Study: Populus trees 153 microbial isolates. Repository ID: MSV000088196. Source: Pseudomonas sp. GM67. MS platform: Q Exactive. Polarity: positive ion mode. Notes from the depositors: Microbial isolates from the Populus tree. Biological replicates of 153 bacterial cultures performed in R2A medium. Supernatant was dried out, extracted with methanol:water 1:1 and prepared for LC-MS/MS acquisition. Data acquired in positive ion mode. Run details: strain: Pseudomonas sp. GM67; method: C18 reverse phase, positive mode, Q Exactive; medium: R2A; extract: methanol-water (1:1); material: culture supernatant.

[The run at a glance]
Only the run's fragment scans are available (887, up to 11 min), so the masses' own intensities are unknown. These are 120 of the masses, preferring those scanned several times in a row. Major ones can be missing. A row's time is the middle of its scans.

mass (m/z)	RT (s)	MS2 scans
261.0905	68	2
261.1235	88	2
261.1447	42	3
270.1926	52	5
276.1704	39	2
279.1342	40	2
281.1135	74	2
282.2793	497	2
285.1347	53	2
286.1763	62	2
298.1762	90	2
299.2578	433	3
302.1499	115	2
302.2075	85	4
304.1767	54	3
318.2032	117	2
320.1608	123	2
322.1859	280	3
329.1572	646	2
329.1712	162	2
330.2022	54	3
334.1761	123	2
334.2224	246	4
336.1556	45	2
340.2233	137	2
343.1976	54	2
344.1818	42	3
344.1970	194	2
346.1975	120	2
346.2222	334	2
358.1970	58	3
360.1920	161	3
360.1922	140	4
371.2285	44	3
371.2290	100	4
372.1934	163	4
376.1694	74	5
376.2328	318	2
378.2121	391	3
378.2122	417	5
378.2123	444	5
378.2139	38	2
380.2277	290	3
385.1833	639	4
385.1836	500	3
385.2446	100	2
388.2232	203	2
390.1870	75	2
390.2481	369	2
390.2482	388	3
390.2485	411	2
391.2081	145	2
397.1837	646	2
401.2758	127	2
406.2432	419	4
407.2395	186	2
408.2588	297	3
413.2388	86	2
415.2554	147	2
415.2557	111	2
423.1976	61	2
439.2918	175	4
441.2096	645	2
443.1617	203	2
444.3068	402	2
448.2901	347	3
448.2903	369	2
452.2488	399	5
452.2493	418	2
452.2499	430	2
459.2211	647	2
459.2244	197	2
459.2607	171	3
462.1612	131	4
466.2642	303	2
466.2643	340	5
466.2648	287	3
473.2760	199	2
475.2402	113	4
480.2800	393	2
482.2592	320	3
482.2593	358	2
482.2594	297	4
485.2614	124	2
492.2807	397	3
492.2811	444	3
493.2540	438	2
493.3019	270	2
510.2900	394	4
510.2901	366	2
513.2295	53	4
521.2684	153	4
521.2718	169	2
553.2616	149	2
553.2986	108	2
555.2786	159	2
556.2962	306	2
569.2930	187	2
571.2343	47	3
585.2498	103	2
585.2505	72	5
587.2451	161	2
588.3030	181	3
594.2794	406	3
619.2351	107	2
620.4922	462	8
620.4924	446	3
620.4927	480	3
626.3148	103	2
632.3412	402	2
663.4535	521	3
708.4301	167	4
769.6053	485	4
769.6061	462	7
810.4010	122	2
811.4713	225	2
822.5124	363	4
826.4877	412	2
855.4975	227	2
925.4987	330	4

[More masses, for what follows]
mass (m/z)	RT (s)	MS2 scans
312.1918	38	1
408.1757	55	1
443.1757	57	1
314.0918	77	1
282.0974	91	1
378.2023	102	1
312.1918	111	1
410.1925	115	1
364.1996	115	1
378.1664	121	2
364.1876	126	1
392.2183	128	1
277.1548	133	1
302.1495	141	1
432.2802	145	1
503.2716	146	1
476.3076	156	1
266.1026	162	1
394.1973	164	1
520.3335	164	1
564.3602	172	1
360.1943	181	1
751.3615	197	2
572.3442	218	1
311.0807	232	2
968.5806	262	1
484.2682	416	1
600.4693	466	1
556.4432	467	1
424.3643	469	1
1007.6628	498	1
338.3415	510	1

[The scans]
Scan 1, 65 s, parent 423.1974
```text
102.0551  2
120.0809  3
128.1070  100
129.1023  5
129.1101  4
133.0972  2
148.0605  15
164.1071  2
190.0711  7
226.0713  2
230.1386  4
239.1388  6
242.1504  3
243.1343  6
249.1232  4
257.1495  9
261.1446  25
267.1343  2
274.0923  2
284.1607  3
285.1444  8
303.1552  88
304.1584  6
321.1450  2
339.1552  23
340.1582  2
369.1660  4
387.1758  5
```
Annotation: Tentatively N-Fructosyl isoleucylglutamate, CCC(C)C(NCC1(O)OCC(O)C(O)C1O)C(=O)NC(CCC(=O)O)C(=O)O or a related isomer (C17H30N2O10, [M+H]+). (p = 0.52).
Peaks:
  128.1070 = C7H14NO+
  129.1023 = C6H13N2O+
  148.0605 = C5H10NO4+
  190.0711 = C7H12NO5+
  239.1388 = C12H19N2O3+
  243.1343 = C11H19N2O4+
  257.1495 = C12H21N2O4+
  261.1446 = C11H21N2O5+
  285.1444 = C13H21N2O5+
  303.1552 = C13H23N2O6+
  339.1552 = C16H23N2O6+
  387.1758 = C17H27N2O8+

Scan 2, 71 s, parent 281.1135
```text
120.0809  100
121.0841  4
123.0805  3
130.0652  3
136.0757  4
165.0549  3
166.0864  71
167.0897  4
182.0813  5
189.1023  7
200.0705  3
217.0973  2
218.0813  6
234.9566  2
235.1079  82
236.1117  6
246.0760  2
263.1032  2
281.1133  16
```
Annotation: Formula C13H16N2O5, ion [M+H]+. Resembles Asp-Phe (OC(=O)C(Cc1ccccc1)NC(=O)C(N)CC(=O)O) but not peak for peak; possibly an isomer.
Peaks:
  120.0809 = C8H10N+
  130.0652 = C9H8N+
  166.0864 = C9H12NO2+
  200.0705 = C12H10NO2+
  217.0973 = C12H13N2O2+
  235.1079 = C12H15N2O3+
  246.0760 = C13H12NO4+
  281.1133 = C13H17N2O5+ (precursor)

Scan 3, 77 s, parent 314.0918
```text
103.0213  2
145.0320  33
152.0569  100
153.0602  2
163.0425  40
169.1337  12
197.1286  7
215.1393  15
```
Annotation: [M+H]+ of C11H15N5O4S, probably CSCC1OC(n2cnc3c(=O)[nH]c(N)nc32)C(O)C1O. (p = 0.73).
Peaks:
  145.0320 = C6H9O2S+
  152.0569 = C5H6N5O+ protonated guanine
  163.0425 = C6H11O3S+ (piece *C1OC(CSC)C(O)C1O)
Ranked candidates for C11H15N5O4S [M+H]+:
  CSCC1OC(n2cnc3c(=O)[nH]c(N)nc32)C(O)C1O 0.73
  not listed 0.27

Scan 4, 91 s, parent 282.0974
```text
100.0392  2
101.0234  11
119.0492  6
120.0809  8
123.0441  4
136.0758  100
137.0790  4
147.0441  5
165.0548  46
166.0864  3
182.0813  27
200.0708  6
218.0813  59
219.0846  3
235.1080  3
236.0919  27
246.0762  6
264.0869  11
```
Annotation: [M+H]+ of C13H15NO6, probably O=C(O)CCC(=O)NC(Cc1ccc(O)cc1)C(=O)O. (p = 0.74). Class: Carboxylic acids and derivatives.
Peaks:
  101.0234 = C4H5O3+ (piece *C(=O)CCC(=O)O)
  119.0492 = C8H7O+
  120.0809 = C8H10N+ phenylalanine immonium
  123.0441 = C7H7O2+
  136.0758 = C8H10NO+ tyrosine immonium
  147.0441 = C9H7O2+
  165.0548 = C9H9O3+ (piece *C(Cc1ccc(O)cc1)C(=O)O)
  182.0813 = C9H12NO3+ (piece *NC(Cc1ccc(O)cc1)C(=O)O)
  200.0708 = C12H10NO2+
  218.0813 = C12H12NO3+
  236.0919 = C12H14NO4+
  246.0762 = C13H12NO4+
  264.0869 = C13H14NO5+
Ranked candidates for C13H15NO6 [M+H]+:
  O=C(O)CCC(=O)NC(Cc1ccc(O)cc1)C(=O)O 0.74
  not listed 0.26

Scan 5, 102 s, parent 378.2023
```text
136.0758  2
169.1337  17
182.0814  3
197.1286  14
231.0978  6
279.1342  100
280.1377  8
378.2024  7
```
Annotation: Tentatively Val-Pro-Tyr, CC(C)C(N)C(=O)N1CCCC1C(=O)NC(Cc1ccc(O)cc1)C(=O)O or a related isomer (C19H27N3O5, [M+H]+). (p = 0.66).
Peaks:
  169.1337 = C9H17N2O+
  197.1286 = C10H17N2O2+
  231.0978 = C9H15N2O5+
  279.1342 = C14H19N2O4+
  378.2024 = C19H28N3O5+ (precursor)

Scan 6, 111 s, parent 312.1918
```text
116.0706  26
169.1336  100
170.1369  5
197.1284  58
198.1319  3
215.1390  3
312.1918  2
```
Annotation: Tentatively Pro-Val-Pro, CC(C)C(NC(=O)C1CCCN1)C(=O)N1CCCC1C(=O)O or a related isomer (C15H25N3O4, [M+H]+). (p = 0.52). Class: Carboxylic acids and derivatives.
Peaks:
  116.0706 = C5H10NO2+
  169.1336 = C9H17N2O+
  197.1284 = C10H17N2O2+
  312.1918 = C15H26N3O4+ (precursor)
Ranked candidates for C15H25N3O4 [M+H]+:
  Pro-Val-Pro, CC(C)C(NC(=O)C1CCCN1)C(=O)N1CCCC1C(=O)O 0.30
  Val-pro-pro, CC(C)C(N)C(=O)N1CCCC1C(=O)N1CCCC1C(=O)O 0.11
  not listed 0.59

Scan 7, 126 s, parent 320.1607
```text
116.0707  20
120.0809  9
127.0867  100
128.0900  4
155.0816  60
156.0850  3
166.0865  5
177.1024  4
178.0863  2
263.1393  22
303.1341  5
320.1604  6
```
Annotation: [M+H]+ of C16H21N3O4; probably Gly-Pro-Phe, NCC(=O)N1CCCC1C(=O)NC(Cc1ccccc1)C(=O)O or a near isomer. (p = 0.74).
Peaks:
  116.0707 = C5H10NO2+
  120.0809 = C8H10N+
  127.0867 = C6H11N2O+
  155.0816 = C7H11N2O2+
  166.0865 = C9H12NO2+
  177.1024 = C10H13N2O+
  263.1393 = C14H19N2O3+
  303.1341 = C16H19N2O4+
  320.1604 = C16H22N3O4+ (precursor)

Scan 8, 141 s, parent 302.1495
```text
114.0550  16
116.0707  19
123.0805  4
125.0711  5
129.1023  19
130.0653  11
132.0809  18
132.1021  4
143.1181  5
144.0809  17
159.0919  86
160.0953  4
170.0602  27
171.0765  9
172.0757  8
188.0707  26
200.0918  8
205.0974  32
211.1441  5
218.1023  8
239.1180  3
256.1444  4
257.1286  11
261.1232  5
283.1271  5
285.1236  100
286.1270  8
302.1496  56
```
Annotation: Tentative: trp-pro (C16H19N3O3, [M+H]+), NC(Cc1c[nH]c2ccccc12)C(=O)N1CCCC1C(=O)O, or a close isomer.
Peaks:
  132.0809 = C9H10N+
  144.0809 = C10H10N+
  159.0919 = C10H11N2+
  170.0602 = C11H8NO+
  257.1286 = C15H17N2O2+
  285.1236 = C16H17N2O3+
  302.1496 = C16H20N3O3+ (precursor)

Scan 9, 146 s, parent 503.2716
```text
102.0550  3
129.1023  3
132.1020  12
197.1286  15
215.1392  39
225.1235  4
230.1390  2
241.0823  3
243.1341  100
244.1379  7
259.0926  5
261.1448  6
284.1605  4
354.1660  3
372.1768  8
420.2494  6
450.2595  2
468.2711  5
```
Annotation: Tentatively CC(C)CC(N)C(=O)NC(CCC(=O)O)C(=O)NC(CCC(=O)O)C(=O)NC(CC(C)C)C(=O)O or a related isomer (C22H38N4O9, [M+H]+). (p = 0.51).
Peaks:
  132.1020 = C6H14NO2+
  197.1286 = C10H17N2O2+
  215.1392 = C10H19N2O3+
  243.1341 = C11H19N2O4+
  259.0926 = C10H15N2O6+
  261.1448 = C11H21N2O5+
  372.1768 = C16H26N3O7+
Ranked candidates for C22H38N4O9 [M+H]+:
  CC(C)CC(N)C(=O)NC(CCC(=O)O)C(=O)NC(CCC(=O)O)C(=O)NC(CC(C)C)C(=O)O 0.16
  not listed 0.84

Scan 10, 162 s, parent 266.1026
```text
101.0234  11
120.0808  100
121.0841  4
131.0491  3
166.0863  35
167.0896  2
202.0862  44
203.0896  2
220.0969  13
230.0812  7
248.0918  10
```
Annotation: [M+H]+ of C13H15NO5, probably N-succinyl-phenylalanine, O=C(O)CCC(=O)NC(Cc1ccccc1)C(=O)O. (p = 0.74).
Peaks:
  101.0234 = C4H5O3+ (piece *C(=O)CCC(=O)O)
  120.0808 = C8H10N+ phenylalanine immonium
  166.0863 = C9H12NO2+ (piece *NC(Cc1ccccc1)C(=O)O)
  202.0862 = C12H12NO2+
  220.0969 = C12H14NO3+
  230.0812 = C13H12NO3+
  248.0918 = C13H14NO4+
Ranked candidates for C13H15NO5 [M+H]+:
  N-succinyl-phenylalanine, O=C(O)CCC(=O)NC(Cc1ccccc1)C(=O)O 0.74
  not listed 0.26

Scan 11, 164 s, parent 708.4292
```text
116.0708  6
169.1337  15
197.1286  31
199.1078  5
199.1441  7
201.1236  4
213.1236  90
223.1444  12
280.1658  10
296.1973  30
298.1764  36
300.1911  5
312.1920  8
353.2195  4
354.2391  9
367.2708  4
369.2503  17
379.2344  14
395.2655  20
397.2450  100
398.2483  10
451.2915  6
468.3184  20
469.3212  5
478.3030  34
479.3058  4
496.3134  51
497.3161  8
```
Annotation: [M+H]+ of C34H57N7O9; probably CC(C)C(NC(=O)C(NC(=O)C1CCCN1C(=O)C(N)C(C)O)C(C)C)C(=O)NC(C(=O)N1CCCC1C(=O)N1CCCC1C(=O)O)C(C)C or a near isomer. (p = 0.80).
Peaks:
  116.0708 = C5H10NO2+
  169.1337 = C9H17N2O+
  197.1286 = C10H17N2O2+
  199.1078 = C9H15N2O3+
  199.1441 = C10H19N2O2+
  201.1236 = C9H17N2O3+
  213.1236 = C10H17N2O3+
  223.1444 = C12H19N2O2+
  280.1658 = C14H22N3O3+
  296.1973 = C15H26N3O3+
  298.1764 = C14H24N3O4+
  300.1911 = C14H26N3O4+
  312.1920 = C15H26N3O4+
  353.2195 = C17H29N4O4+
  369.2503 = C18H33N4O4+
  496.3134 = C24H42N5O6+

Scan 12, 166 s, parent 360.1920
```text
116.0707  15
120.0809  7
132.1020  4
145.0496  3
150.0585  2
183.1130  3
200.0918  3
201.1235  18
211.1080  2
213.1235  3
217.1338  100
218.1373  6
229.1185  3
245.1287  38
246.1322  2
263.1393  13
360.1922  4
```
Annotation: [M+H]+ of C19H25N3O4; probably Pro-Phe-Pro, O=C(NC(Cc1ccccc1)C(=O)N1CCCC1C(=O)O)C1CCCN1 or a near isomer. (p = 0.73).
Peaks:
  116.0707 = C5H10NO2+
  120.0809 = C8H10N+
  201.1235 = C9H17N2O3+
  217.1338 = C13H17N2O+
  245.1287 = C14H17N2O2+
  263.1393 = C14H19N2O3+
  360.1922 = C19H26N3O4+ (precursor)

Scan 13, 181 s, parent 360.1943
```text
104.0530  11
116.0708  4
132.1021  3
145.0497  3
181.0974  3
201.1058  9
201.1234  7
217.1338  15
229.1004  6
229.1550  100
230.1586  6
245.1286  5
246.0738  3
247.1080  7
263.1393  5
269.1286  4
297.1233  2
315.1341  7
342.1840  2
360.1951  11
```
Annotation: Tentatively Met-Pro-Ile, CCC(C)C(NC(=O)C1CCCN1C(=O)C(N)CCSC)C(=O)O or a related isomer (C16H29N3O4S, [M+H]+). (p = 0.50).
Peaks:
  104.0530 = C4H10NS+
  201.1058 = C9H17N2OS+
  201.1234 = C9H17N2O3+
  217.1338 = C13H17N2O+
  229.1004 = C10H17N2O2S+
  229.1550 = C11H21N2O3+
  245.1286 = C14H17N2O2+
  263.1393 = C14H19N2O3+
  360.1951 = C16H30N3O4S+ (precursor)

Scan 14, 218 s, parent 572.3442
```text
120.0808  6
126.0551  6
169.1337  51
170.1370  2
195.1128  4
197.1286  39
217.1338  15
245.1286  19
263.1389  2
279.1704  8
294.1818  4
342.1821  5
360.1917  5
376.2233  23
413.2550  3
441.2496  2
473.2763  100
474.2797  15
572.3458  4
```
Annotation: Tentatively CC(C)CC(NC(=O)C(Cc1ccccc1)NC(=O)C1CCCN1C(=O)C1CCCN1C(=O)C(N)C(C)C)C(=O)O or a related isomer (C30H45N5O6, [M+H]+). (p = 0.56).
Peaks:
  120.0808 = C8H10N+
  126.0551 = C6H8NO2+
  169.1337 = C9H17N2O+
  197.1286 = C10H17N2O2+
  217.1338 = C13H17N2O+
  245.1286 = C14H17N2O2+
  279.1704 = C15H23N2O3+
  294.1818 = C15H24N3O3+
  342.1821 = C19H24N3O3+
  360.1917 = C19H26N3O4+
  376.2233 = C20H30N3O4+
  473.2763 = C25H37N4O5+
  572.3458 = C30H46N5O6+ (precursor)

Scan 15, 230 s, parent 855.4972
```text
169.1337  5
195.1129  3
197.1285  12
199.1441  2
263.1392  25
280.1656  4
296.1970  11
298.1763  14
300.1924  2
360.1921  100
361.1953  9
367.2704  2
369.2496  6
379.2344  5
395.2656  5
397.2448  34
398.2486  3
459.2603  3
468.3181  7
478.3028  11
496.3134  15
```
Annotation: Tentatively CC(C)C(NC(=O)C(NC(=O)C1CCCN1C(=O)C(N)C(C)O)C(C)C)C(=O)NC(C(=O)N1CCCC1C(=O)N1CCCC1C(=O)NC(Cc1ccccc1)C(=O)O)C(C)C or a related isomer (C43H66N8O10, [M+H]+). (p = 0.63). Class: Polypeptides.
Peaks:
  169.1337 = C9H17N2O+
  197.1285 = C10H17N2O2+
  263.1392 = C14H19N2O3+
  280.1656 = C14H22N3O3+
  296.1970 = C15H26N3O3+
  298.1763 = C14H24N3O4+

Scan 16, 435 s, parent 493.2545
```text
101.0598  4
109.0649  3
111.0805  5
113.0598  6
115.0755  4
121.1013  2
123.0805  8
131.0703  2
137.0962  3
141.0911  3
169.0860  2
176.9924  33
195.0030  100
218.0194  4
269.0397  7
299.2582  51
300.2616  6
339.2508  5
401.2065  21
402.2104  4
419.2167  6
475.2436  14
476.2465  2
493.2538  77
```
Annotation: [M+Na]+ of LPG 15:0, C21H43O9P. (p = 0.91).
Peaks:
  101.0598 = C5H9O2+
  111.0805 = C7H11O+
  113.0598 = C6H9O2+
  115.0755 = C6H11O2+
  123.0805 = C8H11O+
  176.9924 = C3H7NaO5P+
  195.0030 = C3H9NaO6P+
  269.0397 = C6H15NaO8P+
  299.2582 = C18H35O3+
  339.2508 = C18H36NaO4+
  401.2065 = C18H35NaO6P+
  419.2167 = C18H37NaO7P+
  475.2436 = C21H41NaO8P+
  493.2538 = C21H43NaO9P+ (precursor)

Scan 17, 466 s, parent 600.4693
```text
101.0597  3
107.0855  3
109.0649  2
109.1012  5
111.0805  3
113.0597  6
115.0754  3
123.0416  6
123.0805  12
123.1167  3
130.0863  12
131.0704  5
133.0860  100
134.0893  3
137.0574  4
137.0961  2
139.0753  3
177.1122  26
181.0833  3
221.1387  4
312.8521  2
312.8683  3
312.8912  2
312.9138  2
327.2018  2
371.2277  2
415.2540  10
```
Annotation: [M+NH4]+ of C30H62O10; probably Polidocanol, CCCCCCCCCCCCOCCOCCOCCOCCOCCOCCOCCOCCOCCO or a near isomer. (p = 0.73).
Peaks:
  109.1012 = C8H13+
  113.0597 = C6H9O2+
  123.0805 = C8H11O+
  131.0704 = C6H11O3+
  133.0860 = C6H13O3+
  177.1122 = C8H17O4+
  221.1387 = C10H21O5+
  415.2540 = C18H39O10+

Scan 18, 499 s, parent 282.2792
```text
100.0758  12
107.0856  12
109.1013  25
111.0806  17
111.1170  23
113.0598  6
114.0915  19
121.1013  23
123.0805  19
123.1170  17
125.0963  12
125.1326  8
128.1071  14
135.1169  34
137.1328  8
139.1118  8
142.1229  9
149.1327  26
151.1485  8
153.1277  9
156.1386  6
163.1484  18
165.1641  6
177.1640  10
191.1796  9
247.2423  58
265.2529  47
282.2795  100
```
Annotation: Tentatively the lipid FA 18:1 amide (C18H35NO, [M+H]+). (p = 0.52).
Peaks:
  100.0758 = C5H10NO+
  107.0856 = C8H11+
  109.1013 = C8H13+
  111.0806 = C7H11O+
  111.1170 = C8H15+
  114.0915 = C6H12NO+
  121.1013 = C9H13+
  123.0805 = C8H11O+
  123.1170 = C9H15+
  125.0963 = C8H13O+
  125.1326 = C9H17+
  128.1071 = C7H14NO+
  135.1169 = C10H15+
  137.1328 = C10H17+
  139.1118 = C9H15O+
  142.1229 = C8H16NO+
  149.1327 = C11H17+
  151.1485 = C11H19+
  153.1277 = C10H17O+
  156.1386 = C9H18NO+
  165.1641 = C12H21+
  247.2423 = C18H31+
  265.2529 = C18H33O+
  282.2795 = C18H36NO+ (precursor)

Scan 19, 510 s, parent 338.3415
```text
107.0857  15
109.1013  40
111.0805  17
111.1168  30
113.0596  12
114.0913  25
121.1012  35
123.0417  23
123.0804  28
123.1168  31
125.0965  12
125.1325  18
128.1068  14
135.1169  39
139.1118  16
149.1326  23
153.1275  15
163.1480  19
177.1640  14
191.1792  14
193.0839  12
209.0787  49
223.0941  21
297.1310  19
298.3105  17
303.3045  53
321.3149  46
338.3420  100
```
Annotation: Tentatively the lipid FA 22:1 amide (C22H43NO, [M+H]+). (p = 0.57).
Peaks:
  107.0857 = C8H11+
  109.1013 = C8H13+
  111.0805 = C7H11O+
  111.1168 = C8H15+
  114.0913 = C6H12NO+
  121.1012 = C9H13+
  123.0804 = C8H11O+
  123.1168 = C9H15+
  125.0965 = C8H13O+
  125.1325 = C9H17+
  128.1068 = C7H14NO+
  135.1169 = C10H15+
  139.1118 = C9H15O+
  149.1326 = C11H17+
  153.1275 = C10H17O+
  163.1480 = C12H19+
  177.1640 = C13H21+
  298.3105 = C19H40NO+
  303.3045 = C22H39+
  321.3149 = C22H41O+
  338.3420 = C22H44NO+ (precursor)

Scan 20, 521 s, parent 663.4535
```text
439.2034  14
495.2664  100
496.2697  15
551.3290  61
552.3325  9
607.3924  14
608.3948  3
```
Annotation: Level 2: Tris(2,4-di-tert-butylphenyl)phosphate | C42H63O4P | [M+H]+ | CC(C)(C)c1ccc(OP(=O)(Oc2ccc(C(C)(C)C)cc2C(C)(C)C)Oc2ccc(C(C)(C)C)cc2C(C)(C)C)c(C(C)(C)C)c1.
Peaks:
  439.2034 = C26H32O4P+
  495.2664 = C30H40O4P+
  551.3290 = C34H48O4P+
  607.3924 = C38H56O4P+

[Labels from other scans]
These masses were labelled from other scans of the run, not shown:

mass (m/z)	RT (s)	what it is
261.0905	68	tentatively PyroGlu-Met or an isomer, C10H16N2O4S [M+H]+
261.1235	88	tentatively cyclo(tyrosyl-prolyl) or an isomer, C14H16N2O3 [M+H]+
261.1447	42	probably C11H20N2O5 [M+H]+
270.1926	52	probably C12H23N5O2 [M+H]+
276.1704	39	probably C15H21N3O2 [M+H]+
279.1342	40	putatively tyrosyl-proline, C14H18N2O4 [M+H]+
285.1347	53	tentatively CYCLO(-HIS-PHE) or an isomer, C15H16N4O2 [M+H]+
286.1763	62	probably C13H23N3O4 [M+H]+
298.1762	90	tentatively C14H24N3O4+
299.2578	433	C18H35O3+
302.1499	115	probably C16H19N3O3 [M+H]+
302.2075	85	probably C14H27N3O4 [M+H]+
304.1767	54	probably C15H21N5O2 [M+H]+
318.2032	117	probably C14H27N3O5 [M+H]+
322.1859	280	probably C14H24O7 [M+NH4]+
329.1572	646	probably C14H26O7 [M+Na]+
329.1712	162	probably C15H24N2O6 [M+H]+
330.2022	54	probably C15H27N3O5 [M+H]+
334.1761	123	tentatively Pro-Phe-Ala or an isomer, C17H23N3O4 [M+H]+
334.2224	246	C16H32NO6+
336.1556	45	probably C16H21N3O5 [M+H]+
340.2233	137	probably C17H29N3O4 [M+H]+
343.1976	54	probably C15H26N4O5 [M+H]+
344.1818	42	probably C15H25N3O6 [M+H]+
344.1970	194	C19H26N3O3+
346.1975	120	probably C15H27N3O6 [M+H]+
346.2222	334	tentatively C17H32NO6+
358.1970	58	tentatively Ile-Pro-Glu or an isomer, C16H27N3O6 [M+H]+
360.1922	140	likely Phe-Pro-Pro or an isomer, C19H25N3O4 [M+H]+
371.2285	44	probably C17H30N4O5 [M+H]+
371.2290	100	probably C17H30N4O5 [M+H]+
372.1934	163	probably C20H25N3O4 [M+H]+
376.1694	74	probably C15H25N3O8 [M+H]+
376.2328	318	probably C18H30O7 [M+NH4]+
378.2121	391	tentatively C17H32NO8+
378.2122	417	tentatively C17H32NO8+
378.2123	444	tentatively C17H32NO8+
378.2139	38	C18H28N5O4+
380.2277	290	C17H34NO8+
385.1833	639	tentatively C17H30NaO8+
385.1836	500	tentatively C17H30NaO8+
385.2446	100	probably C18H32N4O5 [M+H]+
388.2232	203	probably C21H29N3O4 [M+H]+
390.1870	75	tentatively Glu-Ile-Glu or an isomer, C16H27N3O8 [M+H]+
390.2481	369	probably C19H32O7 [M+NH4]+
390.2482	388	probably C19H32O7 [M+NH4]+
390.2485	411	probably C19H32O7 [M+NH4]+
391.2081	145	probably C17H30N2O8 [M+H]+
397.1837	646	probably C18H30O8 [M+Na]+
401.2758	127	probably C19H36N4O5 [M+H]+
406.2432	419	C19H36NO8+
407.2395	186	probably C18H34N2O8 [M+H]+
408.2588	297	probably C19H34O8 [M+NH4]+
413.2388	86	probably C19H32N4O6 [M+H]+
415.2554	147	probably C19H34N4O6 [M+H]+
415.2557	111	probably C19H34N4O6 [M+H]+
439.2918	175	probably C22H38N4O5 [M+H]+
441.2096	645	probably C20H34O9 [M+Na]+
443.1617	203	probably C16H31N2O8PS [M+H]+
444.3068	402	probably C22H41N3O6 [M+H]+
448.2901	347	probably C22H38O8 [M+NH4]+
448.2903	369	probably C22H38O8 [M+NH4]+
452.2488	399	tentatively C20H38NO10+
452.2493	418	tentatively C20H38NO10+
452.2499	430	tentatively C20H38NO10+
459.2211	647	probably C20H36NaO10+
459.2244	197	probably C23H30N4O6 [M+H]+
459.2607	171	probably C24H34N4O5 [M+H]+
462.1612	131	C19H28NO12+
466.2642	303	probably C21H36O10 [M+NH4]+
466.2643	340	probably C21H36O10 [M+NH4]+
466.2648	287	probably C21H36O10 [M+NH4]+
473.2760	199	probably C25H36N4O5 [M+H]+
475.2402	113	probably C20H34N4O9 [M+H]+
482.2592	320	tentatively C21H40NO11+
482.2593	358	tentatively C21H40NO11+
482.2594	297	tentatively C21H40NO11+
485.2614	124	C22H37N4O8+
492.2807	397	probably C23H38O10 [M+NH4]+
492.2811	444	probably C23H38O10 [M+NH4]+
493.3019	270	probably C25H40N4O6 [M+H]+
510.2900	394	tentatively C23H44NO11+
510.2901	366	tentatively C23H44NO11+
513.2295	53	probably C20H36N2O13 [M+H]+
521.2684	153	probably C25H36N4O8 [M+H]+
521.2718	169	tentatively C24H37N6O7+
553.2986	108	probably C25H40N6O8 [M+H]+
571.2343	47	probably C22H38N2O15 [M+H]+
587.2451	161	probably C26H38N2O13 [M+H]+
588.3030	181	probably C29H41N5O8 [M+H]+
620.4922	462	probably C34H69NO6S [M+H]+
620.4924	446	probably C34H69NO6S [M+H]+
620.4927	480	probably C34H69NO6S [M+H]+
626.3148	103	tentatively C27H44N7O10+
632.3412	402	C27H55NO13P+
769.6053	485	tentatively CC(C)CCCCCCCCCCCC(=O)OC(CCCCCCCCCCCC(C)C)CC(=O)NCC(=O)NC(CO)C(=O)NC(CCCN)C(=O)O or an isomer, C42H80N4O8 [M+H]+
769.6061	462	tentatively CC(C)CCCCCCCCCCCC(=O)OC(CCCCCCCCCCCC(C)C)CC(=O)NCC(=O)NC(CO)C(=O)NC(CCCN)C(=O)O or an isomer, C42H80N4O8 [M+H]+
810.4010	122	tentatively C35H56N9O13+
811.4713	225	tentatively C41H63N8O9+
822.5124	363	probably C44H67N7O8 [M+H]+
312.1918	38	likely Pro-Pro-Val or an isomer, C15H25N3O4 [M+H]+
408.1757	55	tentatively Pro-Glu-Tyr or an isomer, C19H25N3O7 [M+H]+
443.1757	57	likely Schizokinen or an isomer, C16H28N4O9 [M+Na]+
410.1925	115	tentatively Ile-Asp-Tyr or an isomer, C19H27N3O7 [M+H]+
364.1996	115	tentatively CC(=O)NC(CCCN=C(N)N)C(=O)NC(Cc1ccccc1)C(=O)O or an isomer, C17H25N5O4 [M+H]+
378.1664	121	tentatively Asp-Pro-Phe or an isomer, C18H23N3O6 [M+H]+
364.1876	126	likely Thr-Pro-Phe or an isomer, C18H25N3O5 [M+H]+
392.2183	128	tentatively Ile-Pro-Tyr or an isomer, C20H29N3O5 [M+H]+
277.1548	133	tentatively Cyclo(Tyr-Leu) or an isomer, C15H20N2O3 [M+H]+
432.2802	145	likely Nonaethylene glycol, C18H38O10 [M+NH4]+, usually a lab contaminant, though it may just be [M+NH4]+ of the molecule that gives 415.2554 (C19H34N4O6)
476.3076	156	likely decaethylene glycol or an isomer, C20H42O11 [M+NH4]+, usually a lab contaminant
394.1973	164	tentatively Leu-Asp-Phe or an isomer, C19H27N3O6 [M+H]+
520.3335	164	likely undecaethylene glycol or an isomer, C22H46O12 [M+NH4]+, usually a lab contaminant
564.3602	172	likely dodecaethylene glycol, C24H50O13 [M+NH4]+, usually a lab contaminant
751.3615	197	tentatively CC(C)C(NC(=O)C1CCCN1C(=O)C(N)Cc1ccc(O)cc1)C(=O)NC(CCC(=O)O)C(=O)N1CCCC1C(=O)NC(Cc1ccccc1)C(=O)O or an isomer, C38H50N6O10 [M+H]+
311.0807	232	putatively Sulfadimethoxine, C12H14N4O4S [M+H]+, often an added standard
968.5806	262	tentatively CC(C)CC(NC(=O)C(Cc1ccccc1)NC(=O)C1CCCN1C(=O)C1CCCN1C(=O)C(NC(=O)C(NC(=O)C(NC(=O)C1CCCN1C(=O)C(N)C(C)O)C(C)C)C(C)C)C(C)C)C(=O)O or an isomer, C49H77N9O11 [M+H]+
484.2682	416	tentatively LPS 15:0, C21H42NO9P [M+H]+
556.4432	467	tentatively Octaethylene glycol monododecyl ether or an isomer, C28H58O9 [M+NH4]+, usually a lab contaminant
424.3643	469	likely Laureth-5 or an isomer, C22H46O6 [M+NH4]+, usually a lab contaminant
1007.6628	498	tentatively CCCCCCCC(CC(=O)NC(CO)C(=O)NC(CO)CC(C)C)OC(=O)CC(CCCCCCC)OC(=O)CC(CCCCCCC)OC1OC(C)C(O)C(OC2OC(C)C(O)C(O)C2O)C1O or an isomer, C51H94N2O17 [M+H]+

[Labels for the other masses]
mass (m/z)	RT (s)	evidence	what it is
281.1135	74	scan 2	tentatively Asp-Phe or an isomer, C13H16N2O5 [M+H]+
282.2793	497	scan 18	tentatively FA 18:1 amide, C18H35NO [M+H]+, usually a lab contaminant
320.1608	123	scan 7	likely Gly-Pro-Phe or an isomer, C16H21N3O4 [M+H]+
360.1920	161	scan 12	likely Pro-Phe-Pro or an isomer, C19H25N3O4 [M+H]+
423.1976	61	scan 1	tentatively N-Fructosyl isoleucylglutamate or an isomer, C17H30N2O10 [M+H]+
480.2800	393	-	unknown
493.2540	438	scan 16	LPG 15:0, C21H43O9P [M+Na]+
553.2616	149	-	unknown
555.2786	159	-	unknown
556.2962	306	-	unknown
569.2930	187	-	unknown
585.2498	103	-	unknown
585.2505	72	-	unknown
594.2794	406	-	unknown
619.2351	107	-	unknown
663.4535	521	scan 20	putatively Tris(2,4-di-tert-butylphenyl)phosphate, C42H63O4P [M+H]+, usually a lab contaminant
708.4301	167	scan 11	likely CC(C)C(NC(=O)C(NC(=O)C1CCCN1C(=O)C(N)C(C)O)C(C)C)C(=O)NC(C(=O)N1CCCC1C(=O)N1CCCC1C(=O)O)C(C)C or an isomer, C34H57N7O9 [M+H]+
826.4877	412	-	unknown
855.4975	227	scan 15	tentatively CC(C)C(NC(=O)C(NC(=O)C1CCCN1C(=O)C(N)C(C)O)C(C)C)C(=O)NC(C(=O)N1CCCC1C(=O)N1CCCC1C(=O)NC(Cc1ccccc1)C(=O)O)C(C)C or an isomer, C43H66N8O10 [M+H]+
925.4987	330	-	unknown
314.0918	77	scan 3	likely CSCC1OC(n2cnc3c(=O)[nH]c(N)nc32)C(O)C1O, C11H15N5O4S [M+H]+
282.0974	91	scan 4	likely O=C(O)CCC(=O)NC(Cc1ccc(O)cc1)C(=O)O, C13H15NO6 [M+H]+
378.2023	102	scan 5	tentatively Val-Pro-Tyr or an isomer, C19H27N3O5 [M+H]+
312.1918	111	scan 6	tentatively Pro-Val-Pro or an isomer, C15H25N3O4 [M+H]+
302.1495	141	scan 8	tentatively trp-pro or an isomer, C16H19N3O3 [M+H]+
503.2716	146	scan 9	tentatively CC(C)CC(N)C(=O)NC(CCC(=O)O)C(=O)NC(CCC(=O)O)C(=O)NC(CC(C)C)C(=O)O or an isomer, C22H38N4O9 [M+H]+
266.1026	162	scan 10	likely N-succinyl-phenylalanine, C13H15NO5 [M+H]+
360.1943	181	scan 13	tentatively Met-Pro-Ile or an isomer, C16H29N3O4S [M+H]+
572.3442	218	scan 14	tentatively CC(C)CC(NC(=O)C(Cc1ccccc1)NC(=O)C1CCCN1C(=O)C1CCCN1C(=O)C(N)C(C)C)C(=O)O or an isomer, C30H45N5O6 [M+H]+
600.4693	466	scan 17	likely Polidocanol or an isomer, C30H62O10 [M+NH4]+, usually a lab contaminant
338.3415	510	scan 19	tentatively FA 22:1 amide, C22H43NO [M+H]+, usually a lab contaminant

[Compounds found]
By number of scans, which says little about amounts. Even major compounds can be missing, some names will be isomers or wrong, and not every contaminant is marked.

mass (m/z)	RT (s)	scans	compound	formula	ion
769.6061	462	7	tentatively CC(C)CCCCCCCCCCCC(=O)OC(CCCCCCCCCCCC(C)C)CC(=O)NCC(=O)NC(CO)C(=O)NC(CCCN)C(=O)O or an isomer	C42H80N4O8	[M+H]+
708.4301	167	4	likely CC(C)C(NC(=O)C(NC(=O)C1CCCN1C(=O)C(N)C(C)O)C(C)C)C(=O)NC(C(=O)N1CCCC1C(=O)N1CCCC1C(=O)O)C(C)C or an isomer	C34H57N7O9	[M+H]+
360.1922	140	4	likely Phe-Pro-Pro or an isomer	C19H25N3O4	[M+H]+
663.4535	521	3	putatively Tris(2,4-di-tert-butylphenyl)phosphate, usually a lab contaminant	C42H63O4P	[M+H]+
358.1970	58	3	tentatively Ile-Pro-Glu or an isomer	C16H27N3O6	[M+H]+
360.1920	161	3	likely Pro-Phe-Pro or an isomer	C19H25N3O4	[M+H]+
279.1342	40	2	putatively tyrosyl-proline	C14H18N2O4	[M+H]+
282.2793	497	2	tentatively FA 18:1 amide, usually a lab contaminant	C18H35NO	[M+H]+
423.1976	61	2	tentatively N-Fructosyl isoleucylglutamate or an isomer	C17H30N2O10	[M+H]+
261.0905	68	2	tentatively PyroGlu-Met or an isomer	C10H16N2O4S	[M+H]+
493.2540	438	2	LPG 15:0	C21H43O9P	[M+Na]+
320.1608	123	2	likely Gly-Pro-Phe or an isomer	C16H21N3O4	[M+H]+
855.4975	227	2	tentatively CC(C)C(NC(=O)C(NC(=O)C1CCCN1C(=O)C(N)C(C)O)C(C)C)C(=O)NC(C(=O)N1CCCC1C(=O)N1CCCC1C(=O)NC(Cc1ccccc1)C(=O)O)C(C)C or an isomer	C43H66N8O10	[M+H]+
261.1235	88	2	tentatively cyclo(tyrosyl-prolyl) or an isomer	C14H16N2O3	[M+H]+
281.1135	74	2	tentatively Asp-Phe or an isomer	C13H16N2O5	[M+H]+
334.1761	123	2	tentatively Pro-Phe-Ala or an isomer	C17H23N3O4	[M+H]+
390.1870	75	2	tentatively Glu-Ile-Glu or an isomer	C16H27N3O8	[M+H]+
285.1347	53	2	tentatively CYCLO(-HIS-PHE) or an isomer	C15H16N4O2	[M+H]+
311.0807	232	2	putatively Sulfadimethoxine, often an added standard	C12H14N4O4S	[M+H]+
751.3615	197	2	tentatively CC(C)C(NC(=O)C1CCCN1C(=O)C(N)Cc1ccc(O)cc1)C(=O)NC(CCC(=O)O)C(=O)N1CCCC1C(=O)NC(Cc1ccccc1)C(=O)O or an isomer	C38H50N6O10	[M+H]+
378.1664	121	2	tentatively Asp-Pro-Phe or an isomer	C18H23N3O6	[M+H]+
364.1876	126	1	likely Thr-Pro-Phe or an isomer	C18H25N3O5	[M+H]+
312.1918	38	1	likely Pro-Pro-Val or an isomer	C15H25N3O4	[M+H]+
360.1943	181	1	tentatively Met-Pro-Ile or an isomer	C16H29N3O4S	[M+H]+
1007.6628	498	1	tentatively CCCCCCCC(CC(=O)NC(CO)C(=O)NC(CO)CC(C)C)OC(=O)CC(CCCCCCC)OC(=O)CC(CCCCCCC)OC1OC(C)C(O)C(OC2OC(C)C(O)C(O)C2O)C1O or an isomer	C51H94N2O17	[M+H]+
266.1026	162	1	likely N-succinyl-phenylalanine	C13H15NO5	[M+H]+
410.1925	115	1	tentatively Ile-Asp-Tyr or an isomer	C19H27N3O7	[M+H]+
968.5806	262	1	tentatively CC(C)CC(NC(=O)C(Cc1ccccc1)NC(=O)C1CCCN1C(=O)C1CCCN1C(=O)C(NC(=O)C(NC(=O)C(NC(=O)C1CCCN1C(=O)C(N)C(C)O)C(C)C)C(C)C)C(C)C)C(=O)O or an isomer	C49H77N9O11	[M+H]+
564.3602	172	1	likely dodecaethylene glycol, usually a lab contaminant	C24H50O13	[M+NH4]+
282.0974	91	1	likely O=C(O)CCC(=O)NC(Cc1ccc(O)cc1)C(=O)O	C13H15NO6	[M+H]+
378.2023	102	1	tentatively Val-Pro-Tyr or an isomer	C19H27N3O5	[M+H]+
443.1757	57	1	likely Schizokinen or an isomer	C16H28N4O9	[M+Na]+
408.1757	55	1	tentatively Pro-Glu-Tyr or an isomer	C19H25N3O7	[M+H]+
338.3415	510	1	tentatively FA 22:1 amide, usually a lab contaminant	C22H43NO	[M+H]+
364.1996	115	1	tentatively CC(=O)NC(CCCN=C(N)N)C(=O)NC(Cc1ccccc1)C(=O)O or an isomer	C17H25N5O4	[M+H]+
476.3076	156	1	likely decaethylene glycol or an isomer, usually a lab contaminant	C20H42O11	[M+NH4]+
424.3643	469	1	likely Laureth-5 or an isomer, usually a lab contaminant	C22H46O6	[M+NH4]+
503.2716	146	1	tentatively CC(C)CC(N)C(=O)NC(CCC(=O)O)C(=O)NC(CCC(=O)O)C(=O)NC(CC(C)C)C(=O)O or an isomer	C22H38N4O9	[M+H]+
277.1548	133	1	tentatively Cyclo(Tyr-Leu) or an isomer	C15H20N2O3	[M+H]+
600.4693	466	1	likely Polidocanol or an isomer, usually a lab contaminant	C30H62O10	[M+NH4]+
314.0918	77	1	likely CSCC1OC(n2cnc3c(=O)[nH]c(N)nc32)C(O)C1O	C11H15N5O4S	[M+H]+
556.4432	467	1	tentatively Octaethylene glycol monododecyl ether or an isomer, usually a lab contaminant	C28H58O9	[M+NH4]+
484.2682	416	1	tentatively LPS 15:0	C21H42NO9P	[M+H]+
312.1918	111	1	tentatively Pro-Val-Pro or an isomer	C15H25N3O4	[M+H]+
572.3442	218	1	tentatively CC(C)CC(NC(=O)C(Cc1ccccc1)NC(=O)C1CCCN1C(=O)C1CCCN1C(=O)C(N)C(C)C)C(=O)O or an isomer	C30H45N5O6	[M+H]+
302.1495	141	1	tentatively trp-pro or an isomer	C16H19N3O3	[M+H]+
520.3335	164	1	likely undecaethylene glycol or an isomer, usually a lab contaminant	C22H46O12	[M+NH4]+
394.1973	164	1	tentatively Leu-Asp-Phe or an isomer	C19H27N3O6	[M+H]+
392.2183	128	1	tentatively Ile-Pro-Tyr or an isomer	C20H29N3O5	[M+H]+